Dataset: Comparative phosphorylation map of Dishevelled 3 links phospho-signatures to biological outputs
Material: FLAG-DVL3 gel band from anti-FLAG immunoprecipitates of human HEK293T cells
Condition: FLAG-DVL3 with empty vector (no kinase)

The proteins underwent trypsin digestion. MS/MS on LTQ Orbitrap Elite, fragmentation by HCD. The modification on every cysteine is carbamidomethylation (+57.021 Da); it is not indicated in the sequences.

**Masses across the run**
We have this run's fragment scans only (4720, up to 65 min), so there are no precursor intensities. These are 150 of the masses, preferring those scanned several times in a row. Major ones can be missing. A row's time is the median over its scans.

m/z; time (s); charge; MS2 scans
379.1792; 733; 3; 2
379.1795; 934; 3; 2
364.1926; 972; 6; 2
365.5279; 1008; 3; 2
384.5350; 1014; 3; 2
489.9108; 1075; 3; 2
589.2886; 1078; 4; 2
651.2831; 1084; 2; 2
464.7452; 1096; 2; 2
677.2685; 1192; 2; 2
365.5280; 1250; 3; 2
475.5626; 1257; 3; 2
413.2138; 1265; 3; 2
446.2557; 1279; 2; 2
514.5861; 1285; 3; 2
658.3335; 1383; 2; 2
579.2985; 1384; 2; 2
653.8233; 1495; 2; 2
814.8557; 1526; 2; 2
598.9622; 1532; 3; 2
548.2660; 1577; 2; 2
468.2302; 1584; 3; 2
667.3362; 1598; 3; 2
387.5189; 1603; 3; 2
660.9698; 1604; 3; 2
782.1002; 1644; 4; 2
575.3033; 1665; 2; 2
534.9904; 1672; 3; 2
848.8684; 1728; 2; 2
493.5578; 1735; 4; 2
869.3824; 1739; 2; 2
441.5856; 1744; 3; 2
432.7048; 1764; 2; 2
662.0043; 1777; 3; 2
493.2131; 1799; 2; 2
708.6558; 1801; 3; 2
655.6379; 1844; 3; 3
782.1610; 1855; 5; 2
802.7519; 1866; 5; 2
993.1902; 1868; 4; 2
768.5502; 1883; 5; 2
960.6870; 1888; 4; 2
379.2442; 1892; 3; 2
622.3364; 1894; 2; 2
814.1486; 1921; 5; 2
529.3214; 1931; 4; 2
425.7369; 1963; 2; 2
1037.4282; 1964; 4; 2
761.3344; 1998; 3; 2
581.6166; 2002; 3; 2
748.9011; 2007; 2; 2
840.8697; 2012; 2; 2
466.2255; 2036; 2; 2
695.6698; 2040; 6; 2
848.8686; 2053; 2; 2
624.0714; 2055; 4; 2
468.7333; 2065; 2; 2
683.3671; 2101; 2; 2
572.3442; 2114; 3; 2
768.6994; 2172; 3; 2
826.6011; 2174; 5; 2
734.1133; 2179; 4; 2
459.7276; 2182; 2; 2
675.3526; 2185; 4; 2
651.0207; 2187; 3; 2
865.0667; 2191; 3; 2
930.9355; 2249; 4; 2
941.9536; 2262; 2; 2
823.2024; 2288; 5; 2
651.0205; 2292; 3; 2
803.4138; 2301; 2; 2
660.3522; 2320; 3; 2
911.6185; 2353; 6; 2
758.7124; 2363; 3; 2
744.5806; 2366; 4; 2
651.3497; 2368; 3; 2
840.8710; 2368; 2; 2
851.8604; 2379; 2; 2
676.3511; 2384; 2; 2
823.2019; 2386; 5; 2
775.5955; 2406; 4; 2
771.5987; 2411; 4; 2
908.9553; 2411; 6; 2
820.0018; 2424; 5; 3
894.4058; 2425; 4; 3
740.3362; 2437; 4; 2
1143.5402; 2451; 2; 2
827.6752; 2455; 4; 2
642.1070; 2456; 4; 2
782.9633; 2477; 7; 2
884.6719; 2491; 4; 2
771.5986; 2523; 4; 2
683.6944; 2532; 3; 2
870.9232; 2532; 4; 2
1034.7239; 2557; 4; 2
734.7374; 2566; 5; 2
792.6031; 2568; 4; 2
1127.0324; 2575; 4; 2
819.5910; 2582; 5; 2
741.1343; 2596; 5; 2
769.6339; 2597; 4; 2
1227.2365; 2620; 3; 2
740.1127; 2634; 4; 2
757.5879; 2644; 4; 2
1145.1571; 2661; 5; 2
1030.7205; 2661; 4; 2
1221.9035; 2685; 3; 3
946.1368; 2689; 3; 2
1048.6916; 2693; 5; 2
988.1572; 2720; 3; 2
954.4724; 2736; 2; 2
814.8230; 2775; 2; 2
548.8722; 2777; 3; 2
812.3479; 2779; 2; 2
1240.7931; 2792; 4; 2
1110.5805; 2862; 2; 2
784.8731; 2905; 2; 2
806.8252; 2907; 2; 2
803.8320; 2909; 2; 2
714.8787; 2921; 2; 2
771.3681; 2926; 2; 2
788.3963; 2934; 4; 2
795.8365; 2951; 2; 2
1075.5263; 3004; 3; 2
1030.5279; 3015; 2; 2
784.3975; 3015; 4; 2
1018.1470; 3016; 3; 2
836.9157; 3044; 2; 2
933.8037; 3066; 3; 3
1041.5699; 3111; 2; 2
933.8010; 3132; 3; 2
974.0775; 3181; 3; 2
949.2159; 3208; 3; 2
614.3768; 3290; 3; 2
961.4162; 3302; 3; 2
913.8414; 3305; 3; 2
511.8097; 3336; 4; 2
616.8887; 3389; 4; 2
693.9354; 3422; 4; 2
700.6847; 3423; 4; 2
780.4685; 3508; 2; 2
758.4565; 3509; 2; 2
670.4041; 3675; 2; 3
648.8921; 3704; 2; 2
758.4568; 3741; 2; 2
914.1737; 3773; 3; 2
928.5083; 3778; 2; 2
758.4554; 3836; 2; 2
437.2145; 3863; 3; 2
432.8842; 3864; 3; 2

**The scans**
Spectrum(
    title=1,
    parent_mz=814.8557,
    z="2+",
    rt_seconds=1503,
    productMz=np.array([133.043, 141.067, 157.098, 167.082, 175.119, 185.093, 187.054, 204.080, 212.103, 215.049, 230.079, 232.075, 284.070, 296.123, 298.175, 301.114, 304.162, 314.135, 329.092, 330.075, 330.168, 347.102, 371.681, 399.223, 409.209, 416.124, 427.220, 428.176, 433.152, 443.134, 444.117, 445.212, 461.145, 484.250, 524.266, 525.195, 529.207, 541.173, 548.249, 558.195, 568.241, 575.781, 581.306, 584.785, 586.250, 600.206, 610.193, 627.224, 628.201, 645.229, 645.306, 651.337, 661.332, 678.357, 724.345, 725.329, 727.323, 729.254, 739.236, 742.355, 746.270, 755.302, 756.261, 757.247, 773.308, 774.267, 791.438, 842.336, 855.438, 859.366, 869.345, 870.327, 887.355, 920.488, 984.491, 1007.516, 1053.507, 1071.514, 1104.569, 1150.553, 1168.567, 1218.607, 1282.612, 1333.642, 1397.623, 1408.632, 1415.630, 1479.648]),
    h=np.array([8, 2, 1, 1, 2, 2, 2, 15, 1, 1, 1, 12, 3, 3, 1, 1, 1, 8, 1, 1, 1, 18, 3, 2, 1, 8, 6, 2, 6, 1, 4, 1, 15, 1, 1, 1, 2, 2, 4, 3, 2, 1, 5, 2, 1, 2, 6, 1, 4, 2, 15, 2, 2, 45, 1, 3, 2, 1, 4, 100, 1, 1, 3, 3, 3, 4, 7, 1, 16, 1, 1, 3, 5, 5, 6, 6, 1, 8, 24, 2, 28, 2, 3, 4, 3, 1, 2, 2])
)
Fragment assignments:
| m/z | ion |
|---|---|
| 175.12 | y1 |
| 304.16 | y2 |
| 548.25 | y4 |
| 645.31 | y5 |
| 742.36 | y6 |
| 855.44 | y7 |
| 984.49 | y8 |
| 1071.51 | y9 |
| 1168.57 | y10 |
| 584.79 | y10(2+) |
| 1282.61 | y11 |
| 1397.62 | y12 |
| 232.08 | b2 |
| 347.10 | b3 |
| 461.15 | b4 |
| 558.20 | b5 |
| 645.23 | b6 |
| 774.27 | b7 |
| 887.36 | b8 |
| 484.25 | y4-64 |
| 581.31 | y5-64 |
| 678.36 | y6-64 |
| 724.35 | y6-18 |
| 725.33 | y6-17 |
| 791.44 | y7-64 |
| 920.49 | y8-64 |
| 1007.52 | y9-64 |
| 1053.51 | y9-18 |
| 1104.57 | y10-64 |
| 1150.55 | y10-18 |
| 575.78 | y10-18(2+) |
| 1218.61 | y11-64 |
| 1333.64 | y12-64 |
| 329.09 | b3-18 |
| 443.13 | b4-18 |
| 444.12 | b4-17 |
| 541.17 | b5-17 |
| 627.22 | b6-18 |
| 628.20 | b6-17 |
| 756.26 | b7-18 |
| 757.25 | b7-17 |
| 869.35 | b8-18 |
| 870.33 | b8-17 |
| 133.04 | a1 |
| 204.08 | a2 |
| 433.15 | a4 |
| 859.37 | a8 |
| 157.10 | PS-28 internal |
| 167.08 | PS-18 internal |
| 185.09 | PS internal |
| 212.10 | NP internal |
| 230.08 | DN internal |
| 296.12 | PSE-18 internal |
| 301.11 | ADN internal |
| 314.14 | PSE internal |
| 330.17 | SEL internal |
| 427.22 | PSEL internal |
| 428.18 | NPSE internal |
| 568.24 | PPPM(ox)E internal |
Rank 1: CADNPSELPPPM(ox)ER, confident, 99%
From: Segment polarity protein dishevelled homolog DVL-3 (DVL3, Q92997)

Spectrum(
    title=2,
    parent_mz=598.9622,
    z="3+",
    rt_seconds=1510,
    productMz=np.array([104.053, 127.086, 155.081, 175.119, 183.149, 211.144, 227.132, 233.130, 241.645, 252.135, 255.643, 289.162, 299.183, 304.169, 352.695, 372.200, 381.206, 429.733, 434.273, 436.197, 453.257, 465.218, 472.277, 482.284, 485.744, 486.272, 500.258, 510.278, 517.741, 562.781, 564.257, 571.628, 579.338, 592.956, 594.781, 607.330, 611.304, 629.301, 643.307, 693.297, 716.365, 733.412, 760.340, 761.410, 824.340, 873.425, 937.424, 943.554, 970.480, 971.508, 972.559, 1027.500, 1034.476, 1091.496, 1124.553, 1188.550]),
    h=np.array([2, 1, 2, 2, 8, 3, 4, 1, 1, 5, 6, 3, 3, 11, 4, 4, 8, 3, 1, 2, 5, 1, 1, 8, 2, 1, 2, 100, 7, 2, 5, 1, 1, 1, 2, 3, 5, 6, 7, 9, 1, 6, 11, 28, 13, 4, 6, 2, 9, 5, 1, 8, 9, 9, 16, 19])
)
Fragment assignments:
| m/z | ion |
|---|---|
| 175.12 | y1 |
| 289.16 | y3 |
| 436.20 | y4 |
| 564.26 | y5 |
| 693.30 | y6 |
| 824.34 | y7 |
| 937.42 | y8 |
| 1034.48 | y9 |
| 517.74 | y9(2+) |
| 1091.50 | y10 |
| 1188.55 | y11 |
| 594.78 | y11(2+) |
| 643.31 | y12(2+) |
| 299.18 | b3 |
| 453.26 | b5 |
| 227.13 | b5(2+) |
| 510.28 | b6 |
| 255.64 | b6(2+) |
| 607.33 | b7 |
| 304.17 | b7(2+) |
| 352.70 | b8(2+) |
| 761.41 | b9 |
| 381.21 | b9(2+) |
| 429.73 | b10(2+) |
| 486.27 | b11(2+) |
| 500.26 | y5-64 |
| 629.30 | y6-64 |
| 760.34 | y7-64 |
| 873.43 | y8-64 |
| 970.48 | y9-64 |
| 485.74 | y9-64(2+) |
| 1027.50 | y10-64 |
| 1124.55 | y11-64 |
| 562.78 | y11-64(2+) |
| 611.30 | y12-64(2+) |
| 372.20 | b9-18(2+) |
| 482.28 | a6 |
| 579.34 | a7 |
| 733.41 | a9 |
| 592.96 | p-18(3+) |
| 127.09 | GP-28 internal |
| 155.08 | GP internal |
| 183.15 | PL-28 internal |
| 211.14 | PL internal |
| 252.14 | GPP internal |
| 104.05 | imm(M) |
Rank 1: R(me2)GGPGGPPGPLMEQM(ox)GGR, probable, 85%
From: RNA-binding protein EWS (EWSR1, Q01844)

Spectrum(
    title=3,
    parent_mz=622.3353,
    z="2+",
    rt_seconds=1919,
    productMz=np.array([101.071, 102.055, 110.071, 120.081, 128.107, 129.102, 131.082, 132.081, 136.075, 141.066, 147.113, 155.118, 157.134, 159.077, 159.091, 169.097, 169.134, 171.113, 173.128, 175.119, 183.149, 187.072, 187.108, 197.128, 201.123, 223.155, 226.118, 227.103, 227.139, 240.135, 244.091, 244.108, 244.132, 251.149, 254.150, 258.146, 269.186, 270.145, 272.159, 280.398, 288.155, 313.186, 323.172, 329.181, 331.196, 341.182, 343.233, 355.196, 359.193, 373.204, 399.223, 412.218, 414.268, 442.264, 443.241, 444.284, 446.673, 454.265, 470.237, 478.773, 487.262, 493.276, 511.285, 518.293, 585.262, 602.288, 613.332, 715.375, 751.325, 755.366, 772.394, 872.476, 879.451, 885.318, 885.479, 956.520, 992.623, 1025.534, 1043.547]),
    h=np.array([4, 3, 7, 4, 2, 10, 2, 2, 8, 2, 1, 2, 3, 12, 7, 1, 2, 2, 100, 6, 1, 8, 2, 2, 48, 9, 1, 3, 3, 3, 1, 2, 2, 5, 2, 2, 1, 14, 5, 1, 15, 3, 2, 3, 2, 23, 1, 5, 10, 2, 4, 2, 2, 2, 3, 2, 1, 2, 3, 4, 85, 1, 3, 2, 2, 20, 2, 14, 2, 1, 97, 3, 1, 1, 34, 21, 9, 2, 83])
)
Fragment assignments:
| m/z | ion |
|---|---|
| 175.12 | y1 |
| 487.26 | y5 |
| 602.29 | y6 |
| 715.38 | y7 |
| 772.39 | y8 |
| 885.48 | y9 |
| 443.24 | y9(2+) |
| 956.52 | y10 |
| 1043.55 | y11 |
| 201.12 | b2 |
| 288.16 | b3 |
| 359.19 | b4 |
| 470.24 | y5-17 |
| 585.26 | y6-17 |
| 755.37 | y8-17 |
| 1025.53 | y11-18 |
| 270.15 | b3-18 |
| 341.18 | b4-18 |
| 454.27 | b5-18 |
| 511.29 | b6-18 |
| 173.13 | a2 |
| 331.20 | a4 |
| 613.33 | p-18(2+) |
| 131.08 | SA-28 internal |
| 141.07 | SA-18 internal |
| 159.08 | SA internal |
| 169.10 | VS-18 internal |
| 171.11 | LG internal |
| 187.11 | VS internal |
| 240.14 | VSA-18 internal |
| 254.15 | SAL-18 internal |
| 258.15 | VSA internal |
| 272.16 | SAL internal |
| 329.18 | SALG internal |
| 399.22 | LGLD internal |
Rank 1: TVSALGLDPSGAR, confident, 99%
From: WD repeat-containing protein 70 (WDR70, Q9NW82)

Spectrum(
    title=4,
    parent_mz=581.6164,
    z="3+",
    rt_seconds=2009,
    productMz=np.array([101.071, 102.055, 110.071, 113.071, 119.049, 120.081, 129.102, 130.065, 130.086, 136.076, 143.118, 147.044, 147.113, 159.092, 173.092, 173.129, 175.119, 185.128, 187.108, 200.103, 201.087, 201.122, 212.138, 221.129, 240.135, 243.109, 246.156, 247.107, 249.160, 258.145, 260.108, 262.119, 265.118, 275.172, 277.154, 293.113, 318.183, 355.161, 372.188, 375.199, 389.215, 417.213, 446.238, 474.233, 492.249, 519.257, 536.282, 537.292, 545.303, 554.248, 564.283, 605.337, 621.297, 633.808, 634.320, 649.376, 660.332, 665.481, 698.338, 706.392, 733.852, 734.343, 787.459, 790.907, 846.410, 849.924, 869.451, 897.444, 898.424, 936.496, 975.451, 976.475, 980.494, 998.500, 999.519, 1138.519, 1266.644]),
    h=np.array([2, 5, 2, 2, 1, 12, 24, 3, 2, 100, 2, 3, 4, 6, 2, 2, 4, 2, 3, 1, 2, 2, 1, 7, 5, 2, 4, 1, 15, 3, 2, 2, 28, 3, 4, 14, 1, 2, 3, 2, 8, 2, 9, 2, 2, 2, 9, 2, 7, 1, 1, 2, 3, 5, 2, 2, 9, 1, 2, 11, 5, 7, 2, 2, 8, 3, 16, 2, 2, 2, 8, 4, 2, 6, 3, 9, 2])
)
Fragment assignments:
| m/z | ion |
|---|---|
| 175.12 | y1 |
| 246.16 | y2 |
| 375.20 | y3 |
| 446.24 | y4 |
| 545.30 | y5 |
| 660.33 | y6 |
| 846.41 | y7 |
| 975.45 | y8 |
| 1138.52 | y9 |
| 633.81 | y10(2+) |
| 698.34 | y11(2+) |
| 733.85 | y12(2+) |
| 277.15 | b2 |
| 605.34 | b5 |
| 897.44 | b7 |
| 249.16 | a2 |
| 173.09 | AE-28 internal |
| 185.13 | LA internal |
| 201.09 | AE internal |
| 240.14 | EK-18 internal |
| 258.15 | EK internal |
| 265.12 | YE-28 internal |
| 293.11 | YE internal |
| 492.25 | AEKY internal |
| 102.06 | imm(E) |
| 136.08 | imm(Y) |
| 159.09 | imm(W) |
Rank 1: YLAEKYEWDVAEAR, confident, 99%
From: Elongation factor 2 (EEF2, P13639)

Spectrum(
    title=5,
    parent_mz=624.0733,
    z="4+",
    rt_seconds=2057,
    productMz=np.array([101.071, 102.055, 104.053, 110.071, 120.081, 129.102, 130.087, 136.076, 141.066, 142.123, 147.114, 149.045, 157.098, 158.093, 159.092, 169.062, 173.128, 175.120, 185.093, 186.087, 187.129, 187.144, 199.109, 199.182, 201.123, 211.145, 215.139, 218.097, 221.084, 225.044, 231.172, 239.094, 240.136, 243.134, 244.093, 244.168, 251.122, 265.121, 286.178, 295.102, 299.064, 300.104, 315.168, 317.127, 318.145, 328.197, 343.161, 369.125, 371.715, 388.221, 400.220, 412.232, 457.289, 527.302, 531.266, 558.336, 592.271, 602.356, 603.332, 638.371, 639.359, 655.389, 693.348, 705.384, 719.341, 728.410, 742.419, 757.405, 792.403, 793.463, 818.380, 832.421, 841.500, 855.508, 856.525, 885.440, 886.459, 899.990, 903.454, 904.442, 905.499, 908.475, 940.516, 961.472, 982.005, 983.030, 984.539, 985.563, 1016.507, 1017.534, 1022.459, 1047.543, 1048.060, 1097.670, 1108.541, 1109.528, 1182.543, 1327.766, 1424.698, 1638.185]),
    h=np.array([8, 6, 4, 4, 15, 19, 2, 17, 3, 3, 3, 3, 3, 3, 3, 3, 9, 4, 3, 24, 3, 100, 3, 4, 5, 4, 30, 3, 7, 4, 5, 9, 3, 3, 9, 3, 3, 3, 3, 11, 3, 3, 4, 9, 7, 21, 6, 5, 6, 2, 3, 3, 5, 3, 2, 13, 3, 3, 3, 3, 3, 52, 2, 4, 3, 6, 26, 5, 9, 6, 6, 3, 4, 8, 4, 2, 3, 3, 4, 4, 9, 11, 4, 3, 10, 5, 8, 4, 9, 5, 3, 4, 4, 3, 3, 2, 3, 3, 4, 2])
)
Fragment assignments:
| m/z | ion |
|---|---|
| 147.11 | y1 |
| 244.17 | y2 |
| 457.29 | y4 |
| 558.34 | y5 |
| 655.39 | y6 |
| 328.20 | y6(2+) |
| 742.42 | y7 |
| 371.72 | y7(2+) |
| 855.51 | y8 |
| 984.54 | y9 |
| 728.41 | y13(2+) |
| 908.48 | y17(2+) |
| 982.01 | y18(2+) |
| 1047.54 | y19(2+) |
| 215.14 | b2 |
| 286.18 | b3 |
| 400.22 | b4 |
| 531.27 | b5 |
| 129.10 | y1-18 |
| 130.09 | y1-17 |
| 638.37 | y6-17 |
| 187.14 | a2 |
| 157.10 | SP-28 internal |
| 158.09 | AN-28 internal |
| 173.13 | LS-28 internal |
| 185.09 | SP internal |
| 186.09 | AN internal |
| 199.11 | PT internal |
| 201.12 | LS internal |
| 243.13 | IE internal |
| 317.13 | ANM internal |
| 343.16 | SPTG internal |
| 412.23 | PTGR internal |
| 102.06 | imm(E) |
| 104.05 | imm(M) |
| 120.08 | imm(F) |
Rank 1: TIANMFGSSEKETIELSPTGRPK, confident, 99%
From: Lymphoid-specific helicase (HELLS, Q9NRZ9)

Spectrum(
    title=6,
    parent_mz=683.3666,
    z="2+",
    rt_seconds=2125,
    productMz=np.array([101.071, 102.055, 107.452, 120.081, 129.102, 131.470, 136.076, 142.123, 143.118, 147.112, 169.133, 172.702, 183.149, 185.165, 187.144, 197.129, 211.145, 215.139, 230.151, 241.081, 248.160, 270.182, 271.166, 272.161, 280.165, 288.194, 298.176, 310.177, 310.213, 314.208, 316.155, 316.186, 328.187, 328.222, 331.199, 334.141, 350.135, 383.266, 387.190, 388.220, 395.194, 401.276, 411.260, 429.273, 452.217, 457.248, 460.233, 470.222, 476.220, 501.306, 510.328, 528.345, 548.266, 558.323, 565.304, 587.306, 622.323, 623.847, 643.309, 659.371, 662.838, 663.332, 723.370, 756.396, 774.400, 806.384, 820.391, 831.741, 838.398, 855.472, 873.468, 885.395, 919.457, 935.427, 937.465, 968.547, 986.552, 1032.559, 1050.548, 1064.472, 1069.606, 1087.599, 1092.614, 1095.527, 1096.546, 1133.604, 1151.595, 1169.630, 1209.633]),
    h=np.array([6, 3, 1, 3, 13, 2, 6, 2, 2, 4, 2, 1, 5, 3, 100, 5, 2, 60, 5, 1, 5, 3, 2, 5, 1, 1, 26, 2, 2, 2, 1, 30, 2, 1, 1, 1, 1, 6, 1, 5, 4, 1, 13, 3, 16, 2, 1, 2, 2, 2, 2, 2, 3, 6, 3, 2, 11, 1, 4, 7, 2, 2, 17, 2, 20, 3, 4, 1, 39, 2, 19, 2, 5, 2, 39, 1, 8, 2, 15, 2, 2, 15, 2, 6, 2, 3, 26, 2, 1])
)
Fragment assignments:
| m/z | ion |
|---|---|
| 147.11 | y1 |
| 248.16 | y2 |
| 395.19 | y3 |
| 452.22 | y4 |
| 565.30 | y5 |
| 622.32 | y6 |
| 723.37 | y7 |
| 838.40 | y8 |
| 937.47 | y9 |
| 1050.55 | y10 |
| 1151.60 | y11 |
| 215.14 | b2 |
| 316.19 | b3 |
| 429.27 | b4 |
| 528.35 | b5 |
| 129.10 | y1-18 |
| 230.15 | y2-18 |
| 331.20 | y3-64 |
| 388.22 | y4-64 |
| 501.31 | y5-64 |
| 558.32 | y6-64 |
| 659.37 | y7-64 |
| 774.40 | y8-64 |
| 820.39 | y8-18 |
| 873.47 | y9-64 |
| 919.46 | y9-18 |
| 460.23 | y9-18(2+) |
| 986.55 | y10-64 |
| 1087.60 | y11-64 |
| 197.13 | b2-18 |
| 298.18 | b3-18 |
| 411.26 | b4-18 |
| 510.33 | b5-18 |
| 187.14 | a2 |
| 288.19 | a3 |
| 401.28 | a4 |
| 272.16 | TGI internal |
| 310.21 | LTI-18 internal |
| 314.21 | TIV internal |
| 328.19 | IVD internal |
| 328.22 | LTI internal |
| 387.19 | DTGI internal |
Rank 1: TLTIVDTGIGM(ox)TK, possible, 50%; TLTLVDTGIGM(ox)TK, possible, 50%
I/L variants: identical fragment masses.
From: Heat shock protein HSP 90-beta (HSP90AB1, P08238) (or a close relative)

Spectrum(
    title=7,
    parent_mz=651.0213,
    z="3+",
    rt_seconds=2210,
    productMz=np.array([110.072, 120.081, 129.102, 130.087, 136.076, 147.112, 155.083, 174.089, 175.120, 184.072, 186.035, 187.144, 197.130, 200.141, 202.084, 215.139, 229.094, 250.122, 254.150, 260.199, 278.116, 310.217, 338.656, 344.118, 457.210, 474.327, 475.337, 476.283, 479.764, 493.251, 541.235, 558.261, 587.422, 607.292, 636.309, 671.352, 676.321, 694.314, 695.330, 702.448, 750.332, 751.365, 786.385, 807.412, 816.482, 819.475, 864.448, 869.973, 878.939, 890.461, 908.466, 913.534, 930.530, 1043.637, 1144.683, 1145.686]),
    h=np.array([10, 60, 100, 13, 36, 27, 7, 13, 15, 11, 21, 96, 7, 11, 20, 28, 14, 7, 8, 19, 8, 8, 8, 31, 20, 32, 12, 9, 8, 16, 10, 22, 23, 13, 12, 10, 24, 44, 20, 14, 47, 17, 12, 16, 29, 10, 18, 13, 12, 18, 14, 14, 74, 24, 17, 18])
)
Fragment assignments:
| m/z | ion |
|---|---|
| 147.11 | y1 |
| 260.20 | y2 |
| 187.14 | y3(2+) |
| 474.33 | y4 |
| 587.42 | y5 |
| 702.45 | y6 |
| 816.48 | y7 |
| 930.53 | y8 |
| 1043.64 | y9 |
| 1144.68 | y10 |
| 202.08 | b2 |
| 493.25 | b4 |
| 607.29 | b5 |
| 694.31 | b6 |
| 807.41 | b7 |
| 908.47 | b8 |
| 129.10 | y1-18 |
| 130.09 | y1-17 |
| 184.07 | b2-18 |
| 676.32 | b6-18 |
| 338.66 | b6-18(2+) |
| 174.09 | a2 |
| 457.21 | INND internal |
| 136.08 | imm(Y) |
| 1145.69 | y10 M+1 |
Rank 1: NSKYNSLTINNDITLLK, confident, 99%
From: Chymotrypsinogen A (P00766, Bos taurus), a common contaminant

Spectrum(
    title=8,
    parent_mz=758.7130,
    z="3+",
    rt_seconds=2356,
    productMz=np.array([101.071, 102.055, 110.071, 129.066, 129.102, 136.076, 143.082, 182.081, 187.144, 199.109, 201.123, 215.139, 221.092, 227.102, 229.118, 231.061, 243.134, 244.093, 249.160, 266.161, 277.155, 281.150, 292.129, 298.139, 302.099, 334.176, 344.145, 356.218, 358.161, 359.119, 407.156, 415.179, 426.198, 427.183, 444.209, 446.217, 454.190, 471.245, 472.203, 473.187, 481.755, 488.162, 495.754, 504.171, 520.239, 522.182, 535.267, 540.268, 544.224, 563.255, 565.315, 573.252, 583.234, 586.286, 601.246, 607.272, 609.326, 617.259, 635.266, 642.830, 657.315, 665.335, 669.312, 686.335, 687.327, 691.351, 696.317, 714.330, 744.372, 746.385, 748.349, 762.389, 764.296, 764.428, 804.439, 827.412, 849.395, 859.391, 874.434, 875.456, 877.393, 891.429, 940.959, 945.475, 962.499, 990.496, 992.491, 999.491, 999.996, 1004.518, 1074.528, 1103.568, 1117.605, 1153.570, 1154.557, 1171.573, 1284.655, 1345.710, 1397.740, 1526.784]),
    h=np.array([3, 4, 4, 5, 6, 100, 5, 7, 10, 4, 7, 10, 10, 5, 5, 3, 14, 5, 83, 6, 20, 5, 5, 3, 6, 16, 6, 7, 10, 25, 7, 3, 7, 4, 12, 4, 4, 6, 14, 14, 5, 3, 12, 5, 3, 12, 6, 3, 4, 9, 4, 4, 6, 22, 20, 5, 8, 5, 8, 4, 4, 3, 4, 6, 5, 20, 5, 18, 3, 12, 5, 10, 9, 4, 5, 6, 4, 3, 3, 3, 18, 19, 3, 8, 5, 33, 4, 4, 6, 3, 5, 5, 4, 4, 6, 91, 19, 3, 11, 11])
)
Fragment assignments:
| m/z | ion |
|---|---|
| 182.08 | y1 |
| 281.15 | y2 |
| 609.33 | y5 |
| 746.39 | y6 |
| 874.43 | y7 |
| 945.48 | y8 |
| 1074.53 | y9 |
| 1171.57 | y10 |
| 586.29 | y10(2+) |
| 1284.66 | y11 |
| 642.83 | y11(2+) |
| 1397.74 | y12 |
| 1526.78 | y13 |
| 999.49 | y18(2+) |
| 277.16 | b2 |
| 334.18 | b3 |
| 520.24 | b5 |
| 635.27 | b6 |
| 748.35 | b7 |
| 877.39 | b8 |
| 1103.57 | b10 |
| 1153.57 | y10-18 |
| 1154.56 | y10-17 |
| 617.26 | b6-18 |
| 859.39 | b8-18 |
| 249.16 | a2 |
| 607.27 | a6 |
| 849.40 | a8 |
| 129.07 | GA internal |
| 199.11 | PE-28 internal |
| 201.12 | DI-28 internal |
| 215.14 | IE-28 internal |
| 221.09 | YG internal |
| 227.10 | PE internal |
| 229.12 | DI internal |
| 231.06 | DD internal |
| 243.13 | IE internal |
| 244.09 | GAD internal |
| 266.16 | HK internal |
| 292.13 | YGA internal |
| 298.14 | PEA internal |
| 302.10 | ADD internal |
| 344.15 | DDI internal |
| 356.22 | IEL internal |
| 358.16 | DIE internal |
| 359.12 | GADD internal |
| 407.16 | YGAD internal |
| 415.18 | ADDI internal |
| 426.20 | PEAQ internal |
| 471.25 | DIEL internal |
| 473.19 | DDIE internal |
| 563.26 | PEAQH internal |
| 691.35 | PEAQHK internal |
| 101.07 | imm(Q) |
| 102.06 | imm(E) |
| 110.07 | imm(H) |
| 136.08 | imm(Y) |
| 1000.00 | y18(2+) M+1 |
Rank 1: IYGADDIELLPEAQHKAEVY, confident, 99%
From: C-1-tetrahydrofolate synthase, cytoplasmic (MTHFD1, P11586)

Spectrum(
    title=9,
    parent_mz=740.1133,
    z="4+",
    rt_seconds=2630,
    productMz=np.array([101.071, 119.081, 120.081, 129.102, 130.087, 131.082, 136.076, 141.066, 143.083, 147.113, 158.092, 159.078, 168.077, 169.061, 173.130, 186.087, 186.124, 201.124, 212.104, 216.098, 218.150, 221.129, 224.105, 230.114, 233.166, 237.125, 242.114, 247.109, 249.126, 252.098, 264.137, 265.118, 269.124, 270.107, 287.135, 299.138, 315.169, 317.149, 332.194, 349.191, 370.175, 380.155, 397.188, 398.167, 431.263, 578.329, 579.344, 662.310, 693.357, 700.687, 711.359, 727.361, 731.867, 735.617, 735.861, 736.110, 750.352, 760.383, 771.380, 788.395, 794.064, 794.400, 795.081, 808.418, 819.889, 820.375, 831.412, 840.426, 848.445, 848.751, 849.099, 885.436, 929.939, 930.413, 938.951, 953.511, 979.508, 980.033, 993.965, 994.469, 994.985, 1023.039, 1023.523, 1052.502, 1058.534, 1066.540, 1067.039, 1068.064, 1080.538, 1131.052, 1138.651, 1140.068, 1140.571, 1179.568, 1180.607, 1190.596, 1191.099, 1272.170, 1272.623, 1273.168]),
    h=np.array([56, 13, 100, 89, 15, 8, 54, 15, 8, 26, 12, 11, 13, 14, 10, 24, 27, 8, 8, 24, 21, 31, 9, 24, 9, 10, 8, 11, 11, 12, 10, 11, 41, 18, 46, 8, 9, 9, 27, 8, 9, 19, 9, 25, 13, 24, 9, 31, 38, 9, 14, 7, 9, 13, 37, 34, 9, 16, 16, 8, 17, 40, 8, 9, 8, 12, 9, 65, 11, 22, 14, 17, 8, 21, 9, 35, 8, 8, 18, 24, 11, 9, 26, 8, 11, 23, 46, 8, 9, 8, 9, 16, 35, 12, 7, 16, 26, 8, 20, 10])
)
Fragment assignments:
| m/z | ion |
|---|---|
| 147.11 | y1 |
| 218.15 | y2 |
| 332.19 | y3 |
| 431.26 | y4 |
| 578.33 | y5 |
| 693.36 | y6 |
| 840.43 | y7 |
| 953.51 | y8 |
| 979.51 | y16(2+) |
| 1066.54 | y18(2+) |
| 711.36 | y18(3+) |
| 1140.07 | y19(2+) |
| 760.38 | y19(3+) |
| 1190.60 | y20(2+) |
| 794.06 | y20(3+) |
| 186.09 | b2 |
| 287.14 | b3 |
| 129.10 | y1-18 |
| 130.09 | y1-17 |
| 201.12 | y2-17 |
| 315.17 | y3-17 |
| 771.38 | y13-18(2+) |
| 168.08 | b2-18 |
| 169.06 | b2-17 |
| 269.12 | b3-18 |
| 270.11 | b3-17 |
| 397.19 | b4-18 |
| 398.17 | b4-17 |
| 820.38 | b14-17(2+) |
| 930.41 | b16-17(2+) |
| 993.97 | b17-18(2+) |
| 101.07 | a1 |
| 158.09 | a2 |
| 735.62 | p-18(4+) |
| 735.86 | p-17(4+) |
| 131.08 | GT-28 internal |
| 141.07 | GT-18 internal |
| 159.08 | GT internal |
| 186.12 | GK internal |
| 212.10 | TQ-18 internal |
| 221.13 | TF-28 internal |
| 230.11 | TQ internal |
| 237.13 | YT-28 internal |
| 247.11 | YT-18 internal |
| 249.13 | TF internal |
| 265.12 | YT internal |
| 120.08 | imm(F) |
| 136.08 | imm(Y) |
| 736.11 | p-17(4+) M+1 |
| 794.40 | y20(3+) M+1 |
| 994.47 | b17-18(2+) M+1 |
| 1067.04 | y18(2+) M+1 |
| 1140.57 | y19(2+) M+1 |
| 1191.10 | y20(2+) M+1 |
Rank 1: QGTQYTFSSIEREEYGKLFDFVNAK, confident, 99%
From: FACT complex subunit SSRP1 (SSRP1, Q08945)

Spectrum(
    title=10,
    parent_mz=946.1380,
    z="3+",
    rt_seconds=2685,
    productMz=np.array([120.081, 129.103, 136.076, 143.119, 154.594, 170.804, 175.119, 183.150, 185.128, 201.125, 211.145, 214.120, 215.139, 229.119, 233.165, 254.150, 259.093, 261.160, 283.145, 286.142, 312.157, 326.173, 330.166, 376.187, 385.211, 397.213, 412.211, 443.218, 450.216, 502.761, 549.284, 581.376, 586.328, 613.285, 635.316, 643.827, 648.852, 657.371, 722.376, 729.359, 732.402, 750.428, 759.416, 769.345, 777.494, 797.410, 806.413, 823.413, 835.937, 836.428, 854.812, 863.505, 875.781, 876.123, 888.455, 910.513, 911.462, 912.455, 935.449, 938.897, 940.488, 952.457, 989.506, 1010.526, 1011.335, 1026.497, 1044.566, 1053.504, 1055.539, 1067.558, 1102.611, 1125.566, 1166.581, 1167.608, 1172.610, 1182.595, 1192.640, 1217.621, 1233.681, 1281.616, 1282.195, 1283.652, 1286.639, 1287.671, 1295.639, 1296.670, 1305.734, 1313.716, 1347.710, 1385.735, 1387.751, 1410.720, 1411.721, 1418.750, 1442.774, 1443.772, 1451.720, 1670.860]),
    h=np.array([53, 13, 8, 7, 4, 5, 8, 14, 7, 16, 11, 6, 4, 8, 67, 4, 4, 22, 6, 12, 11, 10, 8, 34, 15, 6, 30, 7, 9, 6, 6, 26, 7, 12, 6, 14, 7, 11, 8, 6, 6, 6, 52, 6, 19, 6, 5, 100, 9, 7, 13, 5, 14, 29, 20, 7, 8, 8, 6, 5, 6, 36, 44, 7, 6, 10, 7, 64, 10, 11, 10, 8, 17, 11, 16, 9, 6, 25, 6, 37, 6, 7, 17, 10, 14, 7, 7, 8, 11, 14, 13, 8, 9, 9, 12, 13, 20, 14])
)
Fragment assignments:
| m/z | ion |
|---|---|
| 175.12 | y1 |
| 450.22 | y3 |
| 613.29 | y4 |
| 823.41 | y6 |
| 412.21 | y6(2+) |
| 952.46 | y7 |
| 1053.50 | y8 |
| 1166.58 | y9 |
| 1281.62 | y10 |
| 1451.72 | y12 |
| 1026.50 | y17(2+) |
| 1182.60 | y20(2+) |
| 261.16 | b2 |
| 376.19 | b3 |
| 586.33 | b5 |
| 657.37 | b6 |
| 1286.64 | b11 |
| 643.83 | b11(2+) |
| 1670.86 | b15 |
| 759.42 | y6-64 |
| 888.46 | y7-64 |
| 989.51 | y8-64 |
| 1217.62 | y10-64 |
| 635.32 | b11-17(2+) |
| 233.17 | a2 |
| 183.15 | PL-28 internal |
| 185.13 | LA internal |
| 201.13 | ID-28 internal |
| 211.15 | PL internal |
| 214.12 | NV internal |
| 215.14 | IT internal |
| 229.12 | ID internal |
| 259.09 | EE internal |
| 286.14 | GID internal |
| 312.16 | DIT-18 internal |
| 326.17 | IDP internal |
| 330.17 | DIT internal |
| 385.21 | VGID internal |
| 120.08 | imm(F) |
| 136.08 | imm(Y) |
Rank 1: FIDPLAKEEENVGIDITEPLYM(ox)QR, confident, 99%
From: DNA replication licensing factor MCM4 (MCM4, P33991)

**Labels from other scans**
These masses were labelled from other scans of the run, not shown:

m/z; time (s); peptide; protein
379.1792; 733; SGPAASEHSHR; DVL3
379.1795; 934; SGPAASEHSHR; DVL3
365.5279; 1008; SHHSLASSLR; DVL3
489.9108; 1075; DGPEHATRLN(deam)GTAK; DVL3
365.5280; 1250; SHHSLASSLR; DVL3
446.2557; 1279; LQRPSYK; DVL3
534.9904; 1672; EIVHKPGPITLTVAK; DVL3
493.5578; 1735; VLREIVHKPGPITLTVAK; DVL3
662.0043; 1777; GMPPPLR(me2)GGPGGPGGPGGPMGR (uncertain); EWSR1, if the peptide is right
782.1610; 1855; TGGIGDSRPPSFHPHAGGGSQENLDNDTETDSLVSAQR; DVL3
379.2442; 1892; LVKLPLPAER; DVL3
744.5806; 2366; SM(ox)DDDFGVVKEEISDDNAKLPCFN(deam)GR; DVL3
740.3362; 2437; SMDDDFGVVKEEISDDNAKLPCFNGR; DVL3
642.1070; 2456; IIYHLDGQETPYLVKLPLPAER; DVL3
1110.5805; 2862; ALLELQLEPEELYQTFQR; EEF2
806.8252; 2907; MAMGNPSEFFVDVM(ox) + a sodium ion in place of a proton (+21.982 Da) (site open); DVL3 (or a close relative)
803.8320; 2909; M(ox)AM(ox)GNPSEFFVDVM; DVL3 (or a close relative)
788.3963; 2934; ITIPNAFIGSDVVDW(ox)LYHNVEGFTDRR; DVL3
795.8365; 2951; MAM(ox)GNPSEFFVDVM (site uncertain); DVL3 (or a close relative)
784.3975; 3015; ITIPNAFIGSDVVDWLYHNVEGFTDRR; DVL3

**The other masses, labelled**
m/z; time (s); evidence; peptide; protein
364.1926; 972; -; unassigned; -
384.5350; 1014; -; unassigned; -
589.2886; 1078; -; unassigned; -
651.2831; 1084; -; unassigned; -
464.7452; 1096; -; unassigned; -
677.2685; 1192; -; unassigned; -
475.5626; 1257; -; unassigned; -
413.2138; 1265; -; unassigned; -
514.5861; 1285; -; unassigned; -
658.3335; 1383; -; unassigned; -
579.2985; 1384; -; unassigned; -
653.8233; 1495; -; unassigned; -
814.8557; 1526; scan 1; CADNPSELPPPM(ox)ER; DVL3
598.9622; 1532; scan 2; R(me2)GGPGGPPGPLMEQM(ox)GGR; EWSR1
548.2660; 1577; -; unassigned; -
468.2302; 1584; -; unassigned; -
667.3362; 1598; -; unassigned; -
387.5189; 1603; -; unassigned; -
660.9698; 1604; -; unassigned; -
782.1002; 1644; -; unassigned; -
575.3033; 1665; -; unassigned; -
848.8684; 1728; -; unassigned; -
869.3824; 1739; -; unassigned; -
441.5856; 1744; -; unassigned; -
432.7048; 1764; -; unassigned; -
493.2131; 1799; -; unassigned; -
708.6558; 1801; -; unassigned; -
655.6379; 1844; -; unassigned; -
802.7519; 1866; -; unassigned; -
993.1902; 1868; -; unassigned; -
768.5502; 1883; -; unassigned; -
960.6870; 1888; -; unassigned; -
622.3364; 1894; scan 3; TVSALGLDPSGAR; WDR70
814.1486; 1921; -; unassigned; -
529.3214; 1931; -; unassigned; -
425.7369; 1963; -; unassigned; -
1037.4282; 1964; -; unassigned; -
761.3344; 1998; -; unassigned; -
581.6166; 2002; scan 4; YLAEKYEWDVAEAR; EEF2
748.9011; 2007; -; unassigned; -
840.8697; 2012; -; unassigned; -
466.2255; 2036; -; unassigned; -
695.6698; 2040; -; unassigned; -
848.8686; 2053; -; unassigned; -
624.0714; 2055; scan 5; TIANMFGSSEKETIELSPTGRPK; HELLS
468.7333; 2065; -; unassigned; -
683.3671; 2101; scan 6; TLTIVDTGIGM(ox)TK (I or L uncertain); HSP90AB1 (or a close relative)
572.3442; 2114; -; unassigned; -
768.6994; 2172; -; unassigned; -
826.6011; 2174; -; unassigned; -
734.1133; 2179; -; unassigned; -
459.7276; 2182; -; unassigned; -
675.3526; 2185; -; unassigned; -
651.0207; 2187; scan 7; NSKYNSLTINNDITLLK; Chymotrypsinogen A (P00766) of Bos taurus, a contaminant
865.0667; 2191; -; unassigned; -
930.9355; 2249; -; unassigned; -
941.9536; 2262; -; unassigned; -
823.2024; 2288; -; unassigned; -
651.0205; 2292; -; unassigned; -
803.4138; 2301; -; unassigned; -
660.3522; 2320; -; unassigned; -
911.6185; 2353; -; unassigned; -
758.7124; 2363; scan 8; IYGADDIELLPEAQHKAEVY; MTHFD1
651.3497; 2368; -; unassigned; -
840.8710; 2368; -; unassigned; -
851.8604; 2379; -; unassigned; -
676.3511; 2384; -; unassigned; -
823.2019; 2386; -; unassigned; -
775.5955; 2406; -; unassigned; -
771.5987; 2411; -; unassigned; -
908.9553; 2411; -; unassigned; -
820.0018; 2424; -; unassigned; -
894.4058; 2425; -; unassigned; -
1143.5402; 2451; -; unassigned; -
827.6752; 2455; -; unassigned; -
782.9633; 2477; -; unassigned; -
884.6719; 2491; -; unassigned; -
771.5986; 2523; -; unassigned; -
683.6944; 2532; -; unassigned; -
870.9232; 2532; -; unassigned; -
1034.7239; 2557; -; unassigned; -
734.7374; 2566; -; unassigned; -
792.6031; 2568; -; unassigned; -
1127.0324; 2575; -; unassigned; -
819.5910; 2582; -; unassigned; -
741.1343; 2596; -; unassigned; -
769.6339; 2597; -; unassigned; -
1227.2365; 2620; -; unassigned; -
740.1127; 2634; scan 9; QGTQYTFSSIEREEYGKLFDFVNAK; SSRP1
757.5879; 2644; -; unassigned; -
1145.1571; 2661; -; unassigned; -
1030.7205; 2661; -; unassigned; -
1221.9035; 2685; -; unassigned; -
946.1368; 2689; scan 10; FIDPLAKEEENVGIDITEPLYM(ox)QR; MCM4
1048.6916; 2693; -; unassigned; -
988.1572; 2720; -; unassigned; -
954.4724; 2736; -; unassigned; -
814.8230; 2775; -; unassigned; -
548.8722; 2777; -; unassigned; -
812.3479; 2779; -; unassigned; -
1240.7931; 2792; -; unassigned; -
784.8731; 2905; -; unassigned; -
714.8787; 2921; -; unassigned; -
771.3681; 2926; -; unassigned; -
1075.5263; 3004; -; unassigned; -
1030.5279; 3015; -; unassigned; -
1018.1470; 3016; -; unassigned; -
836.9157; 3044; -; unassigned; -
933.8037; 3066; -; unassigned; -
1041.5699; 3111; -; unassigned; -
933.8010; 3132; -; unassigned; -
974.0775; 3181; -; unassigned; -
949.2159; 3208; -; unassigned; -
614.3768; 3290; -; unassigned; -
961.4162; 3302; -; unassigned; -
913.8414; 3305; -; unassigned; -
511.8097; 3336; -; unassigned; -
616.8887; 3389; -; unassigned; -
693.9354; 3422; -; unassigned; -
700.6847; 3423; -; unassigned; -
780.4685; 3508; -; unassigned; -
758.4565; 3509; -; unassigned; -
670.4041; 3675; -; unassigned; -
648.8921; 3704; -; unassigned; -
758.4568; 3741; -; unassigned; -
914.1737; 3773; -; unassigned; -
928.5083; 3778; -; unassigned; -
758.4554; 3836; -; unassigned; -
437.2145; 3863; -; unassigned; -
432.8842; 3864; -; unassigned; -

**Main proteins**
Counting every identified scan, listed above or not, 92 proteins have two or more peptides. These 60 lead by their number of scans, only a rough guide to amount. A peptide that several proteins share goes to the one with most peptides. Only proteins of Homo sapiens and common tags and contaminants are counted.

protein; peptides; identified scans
Segment polarity protein dishevelled homolog DVL-3 (DVL3, Q92997); 70; 129
Heterogeneous nuclear ribonucleoprotein U-like protein 1 (HNRNPUL1, Q9BUJ2); 43; 54
Heat shock protein HSP 90-beta (HSP90AB1, P08238); 48; 52
N-alpha-acetyltransferase 15, NatA auxiliary subunit (NAA15, Q9BXJ9); 26; 31
X-ray repair cross-complementing protein 5 (XRCC5, P13010); 26; 31
DNA replication licensing factor MCM5 (MCM5, P33992); 26; 29
Elongation factor 2 (EEF2, P13639); 23; 27
C-1-tetrahydrofolate synthase, cytoplasmic (MTHFD1, P11586); 26; 26
Keratin, type II cytoskeletal 1 (KRT1, P04264), a common contaminant; 25; 25
DnaJ homolog subfamily C member 10 (DNAJC10, Q8IXB1); 22; 22
DNA replication licensing factor MCM4 (MCM4, P33991); 18; 22
RNA cytosine C(5)-methyltransferase NSUN2 (NSUN2, Q08J23); 19; 20
Heat shock protein HSP 90-alpha (HSP90AA1, P07900); 16; 18
Glycogen phosphorylase, liver form (PYGL, P06737); 16; 17
Segment polarity protein dishevelled homolog DVL-2 (DVL2, O14641); 14; 17
Chymotrypsinogen A (P00766, Bos taurus), a common contaminant; 13; 17
RNA-binding protein EWS (EWSR1, Q01844); 11; 17
Keratin, type I cytoskeletal 10 (KRT10, P13645), a common contaminant; 14; 15
DNA replication licensing factor MCM3 (MCM3, P25205); 14; 14
Nucleolar RNA helicase 2 (DDX21, Q9NR30); 14; 14
AP-2 complex subunit alpha-2 (AP2A2, O94973); 13; 14
Cell division cycle 5-like protein (CDC5L, Q99459); 12; 12
Kinesin-like protein KIF2A (KIF2A, O00139); 12; 12
DNA replication licensing factor MCM7 (MCM7, P33993); 11; 12
ATP-dependent RNA helicase DDX1 (DDX1, Q92499); 10; 11
26S proteasome non-ATPase regulatory subunit 2 (PSMD2, Q13200); 10; 10
Ribonucleoside-diphosphate reductase large subunit (RRM1, P23921); 10; 10
Keratin, type II cytoskeletal 2 epidermal (KRT2, P35908), a common contaminant; 10; 10
FACT complex subunit SSRP1 (SSRP1, Q08945); 9; 10
Methionine--tRNA ligase, cytoplasmic (MARS1, P56192); 9; 9
Keratin, type I cytoskeletal 9 (KRT9, P35527), a common contaminant; 9; 9
Coatomer subunit gamma-1 (COPG1, Q9Y678); 9; 9
DNA replication licensing factor MCM6 (MCM6, Q14566); 9; 9
Stress-70 protein, mitochondrial (HSPA9, P38646); 8; 9
Importin subunit beta-1 (KPNB1, Q14974); 8; 9
Progranulin (GRN, P28799); 8; 9
Cold shock domain-containing protein E1 (CSDE1, O75534); 8; 8
Neutral alpha-glucosidase AB (GANAB, Q14697); 8; 8
Lymphoid-specific helicase (HELLS, Q9NRZ9); 8; 8
DNA mismatch repair protein Msh2 (MSH2, P43246); 8; 8
Zinc phosphodiesterase ELAC protein 2 (ELAC2, Q9BQ52); 7; 8
Endoplasmin (HSP90B1, P14625); 7; 7
Eukaryotic translation initiation factor 4 gamma 2 (EIF4G2, P78344); 7; 7
Glutamine--tRNA ligase (QARS1, P47897); 7; 7
Exportin-2 (CSE1L, P55060); 7; 7
AP-2 complex subunit beta (AP2B1, P63010); 7; 7
Albumin (ALB, P02769, Bos taurus), a common contaminant; 7; 7
Interleukin enhancer-binding factor 3 (ILF3, Q12906); 6; 7
ATP-dependent RNA helicase DHX15 (DHX15, O43143); 6; 6
A-kinase anchor protein 8-like (AKAP8L, Q9ULX6); 6; 6
Coatomer subunit beta' (COPB2, P35606); 6; 6
RNA-binding protein FUS (FUS, P35637); 5; 6
Nuclear pore complex protein Nup93 (NUP93, Q8N1F7); 5; 5
Nucleolin (NCL, P19338); 5; 5
Puromycin-sensitive aminopeptidase (NPEPPS, P55786); 5; 5
Trypsin (P00761, Sus scrofa), a common contaminant; 5; 5
Kinesin-like protein KIF2C (KIF2C, Q99661); 4; 4
Ubiquitin-ribosomal protein eL40 fusion protein (UBA52, P62987) (or a close relative); 4; 4
Dixin (DIXDC1, Q155Q3); 4; 4
Splicing factor, proline- and glutamine-rich (SFPQ, P23246); 4; 4